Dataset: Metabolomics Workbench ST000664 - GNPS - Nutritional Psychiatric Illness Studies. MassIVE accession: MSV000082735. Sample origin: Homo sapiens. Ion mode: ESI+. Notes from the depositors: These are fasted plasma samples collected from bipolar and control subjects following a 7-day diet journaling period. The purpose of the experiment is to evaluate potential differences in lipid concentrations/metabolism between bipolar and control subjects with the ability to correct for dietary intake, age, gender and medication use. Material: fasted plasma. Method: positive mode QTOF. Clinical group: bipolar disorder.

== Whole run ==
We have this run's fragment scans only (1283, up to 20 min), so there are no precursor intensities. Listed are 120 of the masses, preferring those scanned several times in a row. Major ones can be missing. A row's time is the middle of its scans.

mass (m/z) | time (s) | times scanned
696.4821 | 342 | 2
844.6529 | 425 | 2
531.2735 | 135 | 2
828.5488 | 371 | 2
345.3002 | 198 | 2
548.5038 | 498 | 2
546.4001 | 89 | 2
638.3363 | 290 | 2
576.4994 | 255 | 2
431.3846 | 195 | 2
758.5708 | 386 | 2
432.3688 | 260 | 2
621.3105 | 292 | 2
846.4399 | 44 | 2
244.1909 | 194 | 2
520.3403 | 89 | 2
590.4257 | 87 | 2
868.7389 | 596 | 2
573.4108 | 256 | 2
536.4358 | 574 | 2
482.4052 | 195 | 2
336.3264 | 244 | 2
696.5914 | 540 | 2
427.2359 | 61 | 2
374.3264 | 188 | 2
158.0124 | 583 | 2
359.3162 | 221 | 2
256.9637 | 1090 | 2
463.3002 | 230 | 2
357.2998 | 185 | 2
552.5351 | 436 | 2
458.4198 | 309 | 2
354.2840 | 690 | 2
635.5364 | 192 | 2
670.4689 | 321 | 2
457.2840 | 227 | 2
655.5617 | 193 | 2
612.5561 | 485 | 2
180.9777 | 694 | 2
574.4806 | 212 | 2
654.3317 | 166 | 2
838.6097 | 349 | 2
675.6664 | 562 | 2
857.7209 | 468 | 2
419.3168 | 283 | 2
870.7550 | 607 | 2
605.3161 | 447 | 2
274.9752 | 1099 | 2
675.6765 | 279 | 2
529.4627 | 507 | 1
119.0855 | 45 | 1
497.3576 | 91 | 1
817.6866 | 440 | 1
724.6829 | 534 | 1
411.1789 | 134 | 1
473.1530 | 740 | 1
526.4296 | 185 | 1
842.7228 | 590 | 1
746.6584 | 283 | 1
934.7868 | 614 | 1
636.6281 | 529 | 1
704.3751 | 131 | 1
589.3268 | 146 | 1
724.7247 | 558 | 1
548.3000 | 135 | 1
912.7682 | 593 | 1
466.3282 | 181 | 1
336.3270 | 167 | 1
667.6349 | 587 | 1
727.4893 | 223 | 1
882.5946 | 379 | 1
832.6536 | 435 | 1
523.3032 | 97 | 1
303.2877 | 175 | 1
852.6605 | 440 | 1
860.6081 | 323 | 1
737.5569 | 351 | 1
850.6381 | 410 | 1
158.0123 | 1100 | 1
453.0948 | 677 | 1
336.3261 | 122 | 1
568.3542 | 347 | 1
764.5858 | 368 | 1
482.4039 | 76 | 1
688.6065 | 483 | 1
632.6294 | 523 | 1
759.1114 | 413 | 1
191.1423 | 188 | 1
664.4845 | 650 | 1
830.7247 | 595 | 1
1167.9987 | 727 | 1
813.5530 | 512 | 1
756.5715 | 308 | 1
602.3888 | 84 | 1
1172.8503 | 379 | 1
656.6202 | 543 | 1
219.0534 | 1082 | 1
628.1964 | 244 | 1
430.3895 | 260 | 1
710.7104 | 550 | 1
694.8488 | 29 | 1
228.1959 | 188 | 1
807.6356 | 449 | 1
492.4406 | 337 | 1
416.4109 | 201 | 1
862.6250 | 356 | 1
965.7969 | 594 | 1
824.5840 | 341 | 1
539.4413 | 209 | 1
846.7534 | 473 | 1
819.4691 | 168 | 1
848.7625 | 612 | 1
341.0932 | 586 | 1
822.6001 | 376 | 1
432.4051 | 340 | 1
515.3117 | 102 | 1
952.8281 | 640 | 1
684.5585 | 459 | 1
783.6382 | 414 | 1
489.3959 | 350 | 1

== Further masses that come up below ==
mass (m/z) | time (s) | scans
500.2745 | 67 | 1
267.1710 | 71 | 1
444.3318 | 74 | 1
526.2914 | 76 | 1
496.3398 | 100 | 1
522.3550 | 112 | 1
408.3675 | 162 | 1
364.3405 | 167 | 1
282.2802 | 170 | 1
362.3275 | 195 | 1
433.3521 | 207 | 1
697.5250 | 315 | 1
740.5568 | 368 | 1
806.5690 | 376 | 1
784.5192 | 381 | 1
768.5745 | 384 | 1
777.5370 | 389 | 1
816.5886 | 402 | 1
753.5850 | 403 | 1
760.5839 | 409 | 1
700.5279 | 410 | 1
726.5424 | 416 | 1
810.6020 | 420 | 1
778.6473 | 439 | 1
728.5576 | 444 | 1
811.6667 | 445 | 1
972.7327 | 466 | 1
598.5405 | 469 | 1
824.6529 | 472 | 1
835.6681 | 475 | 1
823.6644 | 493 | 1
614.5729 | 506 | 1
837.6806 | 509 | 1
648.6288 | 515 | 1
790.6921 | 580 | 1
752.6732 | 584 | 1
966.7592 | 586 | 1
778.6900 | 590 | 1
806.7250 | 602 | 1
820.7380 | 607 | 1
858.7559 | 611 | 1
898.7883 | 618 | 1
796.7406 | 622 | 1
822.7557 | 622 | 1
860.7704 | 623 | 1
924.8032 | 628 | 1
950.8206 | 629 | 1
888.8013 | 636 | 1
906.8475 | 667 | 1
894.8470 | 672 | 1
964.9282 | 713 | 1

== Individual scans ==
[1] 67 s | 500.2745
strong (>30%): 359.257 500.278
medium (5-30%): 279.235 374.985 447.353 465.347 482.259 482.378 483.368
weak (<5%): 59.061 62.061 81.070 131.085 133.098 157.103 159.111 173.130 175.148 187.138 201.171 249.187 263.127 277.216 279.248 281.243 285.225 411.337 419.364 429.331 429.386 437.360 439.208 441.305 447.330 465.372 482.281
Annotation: [M+H]+ of LPE 20:5, C25H42NO7P (rule-based lipid annotation).
Annotated peaks:
- 62.061 C2H8NO+
- 81.070 C6H9+
- 131.085 C10H11+
- 157.103 C12H13+
- 175.148 C13H19+
- 249.187 C16H25O2+
- 263.127 C15H19O4+
- 277.216 C18H29O2+
- 359.257 C23H35O3+
- 500.278 precursor

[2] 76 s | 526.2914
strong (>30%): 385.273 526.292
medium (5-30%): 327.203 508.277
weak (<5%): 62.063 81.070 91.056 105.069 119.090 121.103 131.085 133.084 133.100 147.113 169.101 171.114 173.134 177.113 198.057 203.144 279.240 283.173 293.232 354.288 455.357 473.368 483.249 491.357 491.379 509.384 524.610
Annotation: lysophosphatidylethanolamine; LPE 22:6; C27H44NO7P; [M+H]+. The chain is known only by its carbons and double bonds.
Annotated peaks:
- 131.085 C10H11+
- 526.292 precursor

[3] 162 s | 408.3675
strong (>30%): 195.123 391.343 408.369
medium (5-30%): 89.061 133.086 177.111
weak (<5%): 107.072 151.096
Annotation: Tentatively 2-[2-[2-(2-tetradecoxyethoxy)ethoxy]ethoxy]ethanol, CCCCCCCCCCCCCCOCCOCCOCCOCCO or a related isomer (C22H46O5, [M+NH4]+). Estimated probability 0.51. Likely class: Organooxygen compounds.
Annotated peaks:
- 195.123 C8H19O5+
- 391.343 C22H47O5+
- 408.369 precursor

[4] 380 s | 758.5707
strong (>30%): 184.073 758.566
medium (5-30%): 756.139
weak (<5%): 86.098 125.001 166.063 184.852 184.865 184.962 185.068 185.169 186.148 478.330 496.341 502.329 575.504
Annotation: PC 34:2, C42H80NO8P, [M+H]+; phosphatidylcholine by its class-specific fragments.
Annotated peaks:
- 86.098 C5H12N+
- 125.001 C2H6O4P+
- 184.073 C5H15NO4P+
- 496.341 C24H51NO7P+
- 502.329 C26H49NO6P+
- 575.504 C37H67O4+
- 758.566 precursor

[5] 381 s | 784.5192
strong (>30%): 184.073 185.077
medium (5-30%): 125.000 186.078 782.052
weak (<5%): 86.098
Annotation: A weak lead: PC 34:5;O2, C42H74NO10P, [M+H]+. Estimated probability 0.60.
Annotated peaks:
- 125.000 C2H6O4P+
- 184.073 C5H15NO4P+

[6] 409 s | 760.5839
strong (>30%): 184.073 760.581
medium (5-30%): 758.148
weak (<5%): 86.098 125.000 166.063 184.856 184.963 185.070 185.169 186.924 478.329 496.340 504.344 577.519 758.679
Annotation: [M+H]+ of PC 34:1, C42H82NO8P (rule-based lipid annotation).
Annotated peaks:
- 125.000 C2H6O4P+
- 184.073 C5H15NO4P+
- 496.340 C24H51NO7P+
- 504.344 C26H51NO6P+
- 577.519 C37H69O4+
- 760.581 precursor

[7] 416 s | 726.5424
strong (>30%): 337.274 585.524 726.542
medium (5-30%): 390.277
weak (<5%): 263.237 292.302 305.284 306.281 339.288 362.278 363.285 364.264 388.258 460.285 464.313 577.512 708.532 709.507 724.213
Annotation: [M+H]+ of PE O-36:4, C41H76NO7P. Estimated probability 0.99.
Annotated peaks:
- 337.274 C21H37O3+
- 390.277 C20H41NO4P+
- 460.285 C23H43NO6P+
- 585.524 C39H69O3+
- 726.542 precursor

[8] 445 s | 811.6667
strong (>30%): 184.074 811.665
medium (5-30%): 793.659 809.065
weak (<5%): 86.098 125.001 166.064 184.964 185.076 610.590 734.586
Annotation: sphingomyelin; SM 42:3;O2; C47H91N2O6P; [M+H]+. Only the total of carbons and double bonds is known.
Annotated peaks:
- 125.001 C2H6O4P+
- 184.074 C5H15NO4P+
- 793.659 C47H90N2O5P+
- 811.665 precursor

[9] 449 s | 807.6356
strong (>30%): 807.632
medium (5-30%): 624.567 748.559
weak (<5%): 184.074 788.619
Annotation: [M+Na]+ of SM 40:2;O2, C45H89N2O6P. Estimated probability 0.99.
Annotated peaks:
- 748.559 C42H80NNaO6P+
- 807.632 precursor

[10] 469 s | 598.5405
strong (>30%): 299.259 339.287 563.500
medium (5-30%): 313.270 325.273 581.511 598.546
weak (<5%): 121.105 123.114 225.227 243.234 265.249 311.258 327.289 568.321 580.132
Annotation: Fragments are those of a diacylglycerol. Mass fits DG 15:0_18:1, C36H68O5, as [M+NH4]+.
Annotated peaks:
- 299.259 C18H35O3+
- 311.258 C19H35O3+
- 325.273 C20H37O3+
- 327.289 C20H39O3+
- 598.546 precursor

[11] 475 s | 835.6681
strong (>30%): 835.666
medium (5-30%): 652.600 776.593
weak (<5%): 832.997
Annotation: [M+Na]+ of SM 42:2;O2, C47H93N2O6P. Estimated probability 0.95.
Annotated peaks:
- 776.593 C44H84NNaO6P+
- 835.666 precursor

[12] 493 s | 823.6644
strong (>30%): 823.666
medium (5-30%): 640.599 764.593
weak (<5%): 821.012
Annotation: [M+Na]+ of SM 41:1;O2, C46H93N2O6P. Estimated probability 0.95.
Annotated peaks:
- 764.593 C43H84NNaO6P+
- 823.666 precursor

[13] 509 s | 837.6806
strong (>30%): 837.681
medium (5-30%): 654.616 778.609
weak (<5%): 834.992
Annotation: [M+Na]+ of SM 42:1;O2, C47H95N2O6P. Estimated probability 0.94.
Annotated peaks:
- 778.609 C44H86NNaO6P+
- 837.681 precursor

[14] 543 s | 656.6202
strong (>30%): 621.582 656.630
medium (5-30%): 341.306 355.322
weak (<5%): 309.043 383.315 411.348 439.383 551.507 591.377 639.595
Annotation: DG 18:0_19:0, C40H78O5, [M+NH4]+; diacylglycerol by its class-specific fragments. The spectrum gives chain length, not branching or attachment site.
Annotated peaks:
- 341.306 C21H41O3+
- 355.322 C22H43O3+
- 621.582 C40H77O4+
- 639.595 C40H79O5+

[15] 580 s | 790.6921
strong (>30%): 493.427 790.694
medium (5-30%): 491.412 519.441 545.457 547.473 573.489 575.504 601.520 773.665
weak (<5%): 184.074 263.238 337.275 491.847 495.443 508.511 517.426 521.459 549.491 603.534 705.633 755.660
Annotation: Level 3: TG 46:3 | C49H88O6 | [M+NH4]+.
Annotated peaks:
- 491.412 C31H55O4+
- 493.427 C31H57O4+
- 495.443 C31H59O4+
- 517.426 C33H57O4+
- 519.441 C33H59O4+
- 521.459 C33H61O4+
- 545.457 C35H61O4+
- 547.473 C35H63O4+
- 573.489 C37H65O4+
- 575.504 C37H67O4+
- 601.520 C39H69O4+
- 603.534 C39H71O4+
- 773.665 C49H89O6+
- 790.694 precursor

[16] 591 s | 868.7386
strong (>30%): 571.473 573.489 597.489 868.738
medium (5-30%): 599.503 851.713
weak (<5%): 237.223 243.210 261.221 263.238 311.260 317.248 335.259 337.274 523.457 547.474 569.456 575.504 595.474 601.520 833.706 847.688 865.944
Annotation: [M+NH4]+ of TG 52:6, C55H94O6 (rule-based lipid annotation). Only the total of carbons and double bonds is known.
Annotated peaks:
- 261.221 C18H29O+
- 569.456 C37H61O4+
- 571.473 C37H63O4+
- 573.489 C37H65O4+
- 597.489 C39H65O4+
- 599.503 C39H67O4+
- 833.706 C55H93O5+
- 851.713 C55H95O6+
- 868.738 precursor

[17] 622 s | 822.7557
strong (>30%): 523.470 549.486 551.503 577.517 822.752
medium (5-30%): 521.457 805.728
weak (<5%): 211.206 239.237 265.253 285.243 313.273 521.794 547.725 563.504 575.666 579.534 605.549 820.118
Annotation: Level 3: TG 48:1 | C51H96O6 | [M+NH4]+.
Annotated peaks:
- 521.457 C33H61O4+
- 523.470 C33H63O4+
- 549.486 C35H65O4+
- 551.503 C35H67O4+
- 577.517 C37H69O4+
- 805.728 C51H97O6+
- 822.752 precursor

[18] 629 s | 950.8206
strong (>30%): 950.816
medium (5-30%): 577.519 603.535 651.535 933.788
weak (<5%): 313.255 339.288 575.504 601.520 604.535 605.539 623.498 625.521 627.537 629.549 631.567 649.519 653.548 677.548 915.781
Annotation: triacylglycerol; TG 58:7; C61H104O6; [M+NH4]+. Sum composition; the individual chains are not resolved.
Annotated peaks:
- 313.255 C22H33O+
- 339.288 C21H39O3+
- 575.504 C37H67O4+
- 577.519 C37H69O4+
- 601.520 C39H69O4+
- 603.535 C39H71O4+
- 625.521 C41H69O4+
- 627.537 C41H71O4+
- 629.549 C41H73O4+
- 631.567 C41H75O4+
- 649.519 C43H69O4+
- 651.535 C43H71O4+
- 653.548 C43H73O4+
- 677.548 C45H73O4+
- 915.781 C61H103O5+
- 933.788 C61H105O6+
- 950.816 precursor

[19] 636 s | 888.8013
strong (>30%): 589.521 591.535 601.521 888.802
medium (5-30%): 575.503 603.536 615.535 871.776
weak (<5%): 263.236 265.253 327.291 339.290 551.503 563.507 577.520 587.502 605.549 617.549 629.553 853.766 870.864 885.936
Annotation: Lipid: TG 53:3 (C56H102O6, [M+NH4]+). Only the total of carbons and double bonds is known.
Annotated peaks:
- 575.503 C37H67O4+
- 577.520 C37H69O4+
- 587.502 C38H67O4+
- 589.521 C38H69O4+
- 591.535 C38H71O4+
- 601.521 C39H69O4+
- 603.536 C39H71O4+
- 615.535 C40H71O4+
- 871.776 C56H103O6+
- 888.802 precursor

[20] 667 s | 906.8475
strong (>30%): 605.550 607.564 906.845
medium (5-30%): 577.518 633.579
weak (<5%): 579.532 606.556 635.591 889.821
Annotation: triacylglycerol; TG 54:1; C57H108O6; [M+NH4]+. Sum composition; the individual chains are not resolved.
Annotated peaks:
- 577.518 C37H69O4+
- 605.550 C39H73O4+
- 607.564 C39H75O4+
- 633.579 C41H77O4+
- 906.845 precursor

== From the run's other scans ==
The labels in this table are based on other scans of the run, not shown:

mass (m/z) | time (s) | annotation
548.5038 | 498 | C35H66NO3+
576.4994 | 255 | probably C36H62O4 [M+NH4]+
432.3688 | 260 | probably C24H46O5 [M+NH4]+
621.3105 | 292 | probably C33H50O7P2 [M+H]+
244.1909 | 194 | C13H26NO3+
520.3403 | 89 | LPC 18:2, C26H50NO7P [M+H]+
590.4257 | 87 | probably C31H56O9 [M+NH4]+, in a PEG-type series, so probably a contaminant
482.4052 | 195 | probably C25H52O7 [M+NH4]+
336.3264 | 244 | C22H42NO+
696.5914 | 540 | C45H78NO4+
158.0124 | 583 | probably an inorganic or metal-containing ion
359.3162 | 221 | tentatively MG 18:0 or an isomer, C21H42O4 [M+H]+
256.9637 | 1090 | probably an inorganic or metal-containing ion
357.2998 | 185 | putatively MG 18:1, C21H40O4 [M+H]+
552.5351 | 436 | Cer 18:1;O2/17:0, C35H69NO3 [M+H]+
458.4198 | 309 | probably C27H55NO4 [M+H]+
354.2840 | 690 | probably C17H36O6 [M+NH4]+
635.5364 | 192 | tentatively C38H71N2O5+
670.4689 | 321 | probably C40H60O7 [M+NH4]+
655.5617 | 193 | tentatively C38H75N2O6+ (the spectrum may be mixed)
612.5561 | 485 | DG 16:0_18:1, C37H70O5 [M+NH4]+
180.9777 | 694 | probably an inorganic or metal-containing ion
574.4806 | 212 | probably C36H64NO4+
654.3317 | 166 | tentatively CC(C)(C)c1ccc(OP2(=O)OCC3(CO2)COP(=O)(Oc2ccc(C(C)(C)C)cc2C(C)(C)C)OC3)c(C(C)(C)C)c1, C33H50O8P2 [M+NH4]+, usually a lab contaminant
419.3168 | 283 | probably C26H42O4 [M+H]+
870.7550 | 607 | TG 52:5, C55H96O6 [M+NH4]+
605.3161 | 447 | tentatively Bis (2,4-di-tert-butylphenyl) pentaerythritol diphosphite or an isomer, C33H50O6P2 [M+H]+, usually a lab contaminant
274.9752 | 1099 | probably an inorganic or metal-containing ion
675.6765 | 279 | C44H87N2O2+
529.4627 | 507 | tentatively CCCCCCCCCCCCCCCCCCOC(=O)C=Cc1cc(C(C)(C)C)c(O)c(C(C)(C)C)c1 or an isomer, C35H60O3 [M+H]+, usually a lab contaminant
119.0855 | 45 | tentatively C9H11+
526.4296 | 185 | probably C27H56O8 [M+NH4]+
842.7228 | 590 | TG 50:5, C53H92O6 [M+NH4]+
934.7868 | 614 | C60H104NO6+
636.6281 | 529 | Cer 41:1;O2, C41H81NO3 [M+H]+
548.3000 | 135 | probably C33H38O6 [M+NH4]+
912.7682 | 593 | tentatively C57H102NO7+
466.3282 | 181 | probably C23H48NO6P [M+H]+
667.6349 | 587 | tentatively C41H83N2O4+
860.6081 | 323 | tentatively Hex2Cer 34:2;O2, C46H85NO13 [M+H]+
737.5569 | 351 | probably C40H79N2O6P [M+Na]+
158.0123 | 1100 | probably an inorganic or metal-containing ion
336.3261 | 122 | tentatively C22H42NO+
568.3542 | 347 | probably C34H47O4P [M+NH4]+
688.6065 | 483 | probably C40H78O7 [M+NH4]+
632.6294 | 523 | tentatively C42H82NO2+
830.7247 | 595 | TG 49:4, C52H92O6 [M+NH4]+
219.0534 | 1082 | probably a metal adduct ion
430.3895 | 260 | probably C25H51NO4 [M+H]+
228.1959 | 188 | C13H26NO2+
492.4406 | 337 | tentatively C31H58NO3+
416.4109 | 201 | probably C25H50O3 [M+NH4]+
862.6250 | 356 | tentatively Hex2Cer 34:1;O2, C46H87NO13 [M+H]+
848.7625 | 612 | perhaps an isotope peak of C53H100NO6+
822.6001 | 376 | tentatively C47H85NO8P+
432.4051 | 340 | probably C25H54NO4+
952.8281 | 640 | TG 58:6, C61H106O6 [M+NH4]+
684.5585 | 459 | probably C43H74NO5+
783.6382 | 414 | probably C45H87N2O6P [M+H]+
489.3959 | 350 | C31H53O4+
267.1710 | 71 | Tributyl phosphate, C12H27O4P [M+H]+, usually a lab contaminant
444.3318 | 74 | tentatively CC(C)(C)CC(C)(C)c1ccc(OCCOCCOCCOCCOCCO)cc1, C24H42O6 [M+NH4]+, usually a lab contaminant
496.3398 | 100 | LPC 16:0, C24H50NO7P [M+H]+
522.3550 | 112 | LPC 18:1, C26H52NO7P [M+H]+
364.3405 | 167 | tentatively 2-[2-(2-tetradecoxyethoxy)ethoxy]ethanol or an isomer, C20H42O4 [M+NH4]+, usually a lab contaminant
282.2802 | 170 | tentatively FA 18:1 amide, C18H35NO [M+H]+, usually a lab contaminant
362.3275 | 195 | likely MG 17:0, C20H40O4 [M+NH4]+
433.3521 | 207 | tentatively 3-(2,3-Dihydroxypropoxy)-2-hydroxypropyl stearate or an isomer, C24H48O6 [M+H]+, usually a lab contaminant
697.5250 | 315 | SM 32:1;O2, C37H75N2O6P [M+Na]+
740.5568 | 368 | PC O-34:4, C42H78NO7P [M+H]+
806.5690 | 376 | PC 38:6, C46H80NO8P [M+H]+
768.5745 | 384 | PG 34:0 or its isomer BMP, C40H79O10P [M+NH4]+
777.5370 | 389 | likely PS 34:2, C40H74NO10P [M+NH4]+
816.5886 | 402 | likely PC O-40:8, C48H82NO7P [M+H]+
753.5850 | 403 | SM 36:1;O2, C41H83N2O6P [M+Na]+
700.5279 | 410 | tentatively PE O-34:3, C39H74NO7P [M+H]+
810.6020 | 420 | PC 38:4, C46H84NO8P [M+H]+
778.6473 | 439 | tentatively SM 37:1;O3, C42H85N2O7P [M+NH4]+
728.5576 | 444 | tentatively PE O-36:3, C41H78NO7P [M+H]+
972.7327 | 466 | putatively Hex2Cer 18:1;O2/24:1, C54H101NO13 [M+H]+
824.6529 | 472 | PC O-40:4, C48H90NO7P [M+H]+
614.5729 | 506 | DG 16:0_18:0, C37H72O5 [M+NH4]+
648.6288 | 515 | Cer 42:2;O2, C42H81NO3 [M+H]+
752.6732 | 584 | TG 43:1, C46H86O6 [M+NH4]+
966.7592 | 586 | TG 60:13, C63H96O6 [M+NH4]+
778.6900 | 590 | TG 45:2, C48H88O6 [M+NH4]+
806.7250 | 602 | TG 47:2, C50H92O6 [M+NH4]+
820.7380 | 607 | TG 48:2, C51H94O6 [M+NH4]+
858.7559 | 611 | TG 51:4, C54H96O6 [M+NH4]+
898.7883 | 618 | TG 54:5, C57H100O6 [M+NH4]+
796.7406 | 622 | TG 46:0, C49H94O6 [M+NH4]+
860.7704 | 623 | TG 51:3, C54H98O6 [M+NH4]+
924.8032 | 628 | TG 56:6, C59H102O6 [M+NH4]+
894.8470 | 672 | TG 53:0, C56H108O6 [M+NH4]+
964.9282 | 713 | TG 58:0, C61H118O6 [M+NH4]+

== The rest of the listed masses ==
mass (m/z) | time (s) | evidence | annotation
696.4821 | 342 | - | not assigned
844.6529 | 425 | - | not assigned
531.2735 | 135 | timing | probably [M+H]+ of the molecule that gives 548.3000 (C33H38O6)
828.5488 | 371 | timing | probably [M+Na]+ of the molecule that gives 806.5690 (PC 38:6)
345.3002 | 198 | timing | probably [M+H]+ of the molecule that gives 362.3275 (likely MG 17:0)
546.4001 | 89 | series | likely an ethoxylated polymer, one of a series 44.026 Da apart in neutral mass
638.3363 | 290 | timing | probably [M+NH4]+ of the molecule that gives 621.3105 (C33H50O7P2)
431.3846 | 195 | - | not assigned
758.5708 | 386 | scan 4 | PC 34:2, C42H80NO8P [M+H]+
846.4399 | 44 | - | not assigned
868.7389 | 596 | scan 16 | TG 52:6, C55H94O6 [M+NH4]+
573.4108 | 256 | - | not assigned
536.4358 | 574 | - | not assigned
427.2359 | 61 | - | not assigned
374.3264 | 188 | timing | probably [M+NH4]+ of the molecule that gives 357.2998 (putatively MG 18:1)
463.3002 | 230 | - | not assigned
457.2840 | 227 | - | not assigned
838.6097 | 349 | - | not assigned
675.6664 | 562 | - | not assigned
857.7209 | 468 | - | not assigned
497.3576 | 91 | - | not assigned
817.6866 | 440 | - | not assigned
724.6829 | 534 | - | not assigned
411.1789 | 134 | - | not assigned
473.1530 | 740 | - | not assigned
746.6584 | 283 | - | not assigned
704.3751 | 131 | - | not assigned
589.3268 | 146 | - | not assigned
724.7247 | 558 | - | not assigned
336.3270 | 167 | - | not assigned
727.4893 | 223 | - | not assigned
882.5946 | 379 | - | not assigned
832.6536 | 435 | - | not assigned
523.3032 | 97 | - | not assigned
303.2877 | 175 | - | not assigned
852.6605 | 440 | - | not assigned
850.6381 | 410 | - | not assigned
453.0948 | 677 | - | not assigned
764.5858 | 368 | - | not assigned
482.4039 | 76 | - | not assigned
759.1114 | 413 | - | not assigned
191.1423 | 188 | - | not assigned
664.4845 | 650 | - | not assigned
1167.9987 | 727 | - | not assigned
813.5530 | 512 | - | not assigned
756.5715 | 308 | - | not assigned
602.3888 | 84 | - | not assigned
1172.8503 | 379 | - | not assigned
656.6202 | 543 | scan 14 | DG 18:0_19:0, C40H78O5 [M+NH4]+
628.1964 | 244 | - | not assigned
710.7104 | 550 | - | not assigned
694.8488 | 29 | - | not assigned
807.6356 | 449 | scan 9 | SM 40:2;O2, C45H89N2O6P [M+Na]+
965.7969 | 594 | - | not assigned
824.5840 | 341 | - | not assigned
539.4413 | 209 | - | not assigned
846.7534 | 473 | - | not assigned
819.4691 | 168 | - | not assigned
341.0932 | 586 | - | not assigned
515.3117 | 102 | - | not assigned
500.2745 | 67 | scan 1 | LPE 20:5, C25H42NO7P [M+H]+
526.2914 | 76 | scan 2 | LPE 22:6, C27H44NO7P [M+H]+
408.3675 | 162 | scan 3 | tentatively 2-[2-[2-(2-tetradecoxyethoxy)ethoxy]ethoxy]ethanol or an isomer, C22H46O5 [M+NH4]+, usually a lab contaminant
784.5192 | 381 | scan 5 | tentatively PC 34:5;O2, C42H74NO10P [M+H]+
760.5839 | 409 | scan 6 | PC 34:1, C42H82NO8P [M+H]+
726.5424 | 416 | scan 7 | PE O-36:4, C41H76NO7P [M+H]+
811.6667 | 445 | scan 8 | SM 42:3;O2, C47H91N2O6P [M+H]+
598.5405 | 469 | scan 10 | DG 15:0_18:1, C36H68O5 [M+NH4]+
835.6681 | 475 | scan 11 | SM 42:2;O2, C47H93N2O6P [M+Na]+
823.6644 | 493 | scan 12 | SM 41:1;O2, C46H93N2O6P [M+Na]+
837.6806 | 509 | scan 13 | SM 42:1;O2, C47H95N2O6P [M+Na]+
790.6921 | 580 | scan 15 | TG 46:3, C49H88O6 [M+NH4]+
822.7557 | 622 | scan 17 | TG 48:1, C51H96O6 [M+NH4]+
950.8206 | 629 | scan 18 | TG 58:7, C61H104O6 [M+NH4]+
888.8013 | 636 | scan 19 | TG 53:3, C56H102O6 [M+NH4]+
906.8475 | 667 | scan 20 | TG 54:1, C57H108O6 [M+NH4]+

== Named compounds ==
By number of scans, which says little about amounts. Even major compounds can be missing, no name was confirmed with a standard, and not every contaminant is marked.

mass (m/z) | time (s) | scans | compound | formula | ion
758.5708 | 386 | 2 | PC 34:2 | C42H80NO8P | [M+H]+
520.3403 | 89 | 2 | LPC 18:2 | C26H50NO7P | [M+H]+
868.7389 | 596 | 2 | TG 52:6 | C55H94O6 | [M+NH4]+
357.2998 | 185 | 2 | putatively MG 18:1 | C21H40O4 | [M+H]+
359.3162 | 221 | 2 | tentatively MG 18:0 or an isomer | C21H42O4 | [M+H]+
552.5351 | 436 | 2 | Cer 18:1;O2/17:0 | C35H69NO3 | [M+H]+
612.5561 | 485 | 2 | DG 16:0_18:1 | C37H70O5 | [M+NH4]+
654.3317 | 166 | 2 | tentatively CC(C)(C)c1ccc(OP2(=O)OCC3(CO2)COP(=O)(Oc2ccc(C(C)(C)C)cc2C(C)(C)C)OC3)c(C(C)(C)C)c1, usually a lab contaminant | C33H50O8P2 | [M+NH4]+
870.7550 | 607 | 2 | TG 52:5 | C55H96O6 | [M+NH4]+
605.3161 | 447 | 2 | tentatively Bis (2,4-di-tert-butylphenyl) pentaerythritol diphosphite or an isomer, usually a lab contaminant | C33H50O6P2 | [M+H]+
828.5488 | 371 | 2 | PC 38:6 | C46H80NO8P | probably [M+Na]+
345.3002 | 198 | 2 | likely MG 17:0 | C20H40O4 | probably [M+H]+
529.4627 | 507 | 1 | tentatively CCCCCCCCCCCCCCCCCCOC(=O)C=Cc1cc(C(C)(C)C)c(O)c(C(C)(C)C)c1 or an isomer, usually a lab contaminant | C35H60O3 | [M+H]+
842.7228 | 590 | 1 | TG 50:5 | C53H92O6 | [M+NH4]+
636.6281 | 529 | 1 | Cer 41:1;O2 | C41H81NO3 | [M+H]+
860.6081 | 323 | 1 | tentatively Hex2Cer 34:2;O2 | C46H85NO13 | [M+H]+
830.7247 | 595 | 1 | TG 49:4 | C52H92O6 | [M+NH4]+
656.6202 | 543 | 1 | DG 18:0_19:0 | C40H78O5 | [M+NH4]+
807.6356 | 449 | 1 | SM 40:2;O2 | C45H89N2O6P | [M+Na]+
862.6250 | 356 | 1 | tentatively Hex2Cer 34:1;O2 | C46H87NO13 | [M+H]+
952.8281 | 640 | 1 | TG 58:6 | C61H106O6 | [M+NH4]+
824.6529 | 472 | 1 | PC O-40:4 | C48H90NO7P | [M+H]+
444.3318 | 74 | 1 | tentatively CC(C)(C)CC(C)(C)c1ccc(OCCOCCOCCOCCOCCO)cc1, usually a lab contaminant | C24H42O6 | [M+NH4]+
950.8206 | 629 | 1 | TG 58:7 | C61H104O6 | [M+NH4]+
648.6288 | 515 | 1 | Cer 42:2;O2 | C42H81NO3 | [M+H]+
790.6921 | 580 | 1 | TG 46:3 | C49H88O6 | [M+NH4]+
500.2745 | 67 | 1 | LPE 20:5 | C25H42NO7P | [M+H]+
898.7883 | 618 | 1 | TG 54:5 | C57H100O6 | [M+NH4]+
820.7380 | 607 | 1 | TG 48:2 | C51H94O6 | [M+NH4]+
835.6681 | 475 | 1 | SM 42:2;O2 | C47H93N2O6P | [M+Na]+
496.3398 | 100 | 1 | LPC 16:0 | C24H50NO7P | [M+H]+
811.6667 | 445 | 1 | SM 42:3;O2 | C47H91N2O6P | [M+H]+
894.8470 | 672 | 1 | TG 53:0 | C56H108O6 | [M+NH4]+
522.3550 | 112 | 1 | LPC 18:1 | C26H52NO7P | [M+H]+
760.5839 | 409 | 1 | PC 34:1 | C42H82NO8P | [M+H]+
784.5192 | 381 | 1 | tentatively PC 34:5;O2 | C42H74NO10P | [M+H]+
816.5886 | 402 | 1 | likely PC O-40:8 | C48H82NO7P | [M+H]+
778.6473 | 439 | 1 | tentatively SM 37:1;O3 | C42H85N2O7P | [M+NH4]+
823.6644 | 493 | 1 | SM 41:1;O2 | C46H93N2O6P | [M+Na]+
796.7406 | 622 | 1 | TG 46:0 | C49H94O6 | [M+NH4]+
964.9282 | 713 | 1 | TG 58:0 | C61H118O6 | [M+NH4]+
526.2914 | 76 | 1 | LPE 22:6 | C27H44NO7P | [M+H]+
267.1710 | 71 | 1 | Tributyl phosphate, usually a lab contaminant | C12H27O4P | [M+H]+
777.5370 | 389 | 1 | likely PS 34:2 | C40H74NO10P | [M+NH4]+
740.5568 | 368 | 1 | PC O-34:4 | C42H78NO7P | [M+H]+
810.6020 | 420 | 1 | PC 38:4 | C46H84NO8P | [M+H]+
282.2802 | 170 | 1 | tentatively FA 18:1 amide, usually a lab contaminant | C18H35NO | [M+H]+
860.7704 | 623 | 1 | TG 51:3 | C54H98O6 | [M+NH4]+
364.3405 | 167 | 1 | tentatively 2-[2-(2-tetradecoxyethoxy)ethoxy]ethanol or an isomer, usually a lab contaminant | C20H42O4 | [M+NH4]+
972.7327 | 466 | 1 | putatively Hex2Cer 18:1;O2/24:1 | C54H101NO13 | [M+H]+
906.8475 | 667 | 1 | TG 54:1 | C57H108O6 | [M+NH4]+
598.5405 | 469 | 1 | DG 15:0_18:1 | C36H68O5 | [M+NH4]+
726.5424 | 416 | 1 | PE O-36:4 | C41H76NO7P | [M+H]+
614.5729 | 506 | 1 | DG 16:0_18:0 | C37H72O5 | [M+NH4]+
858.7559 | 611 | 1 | TG 51:4 | C54H96O6 | [M+NH4]+
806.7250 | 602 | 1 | TG 47:2 | C50H92O6 | [M+NH4]+
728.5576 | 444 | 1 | tentatively PE O-36:3 | C41H78NO7P | [M+H]+
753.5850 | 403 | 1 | SM 36:1;O2 | C41H83N2O6P | [M+Na]+
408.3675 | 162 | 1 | tentatively 2-[2-[2-(2-tetradecoxyethoxy)ethoxy]ethoxy]ethanol or an isomer, usually a lab contaminant | C22H46O5 | [M+NH4]+
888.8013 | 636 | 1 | TG 53:3 | C56H102O6 | [M+NH4]+
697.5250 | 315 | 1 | SM 32:1;O2 | C37H75N2O6P | [M+Na]+
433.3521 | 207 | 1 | tentatively 3-(2,3-Dihydroxypropoxy)-2-hydroxypropyl stearate or an isomer, usually a lab contaminant | C24H48O6 | [M+H]+
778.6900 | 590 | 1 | TG 45:2 | C48H88O6 | [M+NH4]+
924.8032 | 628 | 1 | TG 56:6 | C59H102O6 | [M+NH4]+
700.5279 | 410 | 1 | tentatively PE O-34:3 | C39H74NO7P | [M+H]+
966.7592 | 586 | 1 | TG 60:13 | C63H96O6 | [M+NH4]+
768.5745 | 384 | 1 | PG 34:0 or its isomer BMP | C40H79O10P | [M+NH4]+
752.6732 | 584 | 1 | TG 43:1 | C46H86O6 | [M+NH4]+
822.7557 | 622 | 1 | TG 48:1 | C51H96O6 | [M+NH4]+
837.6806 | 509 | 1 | SM 42:1;O2 | C47H95N2O6P | [M+Na]+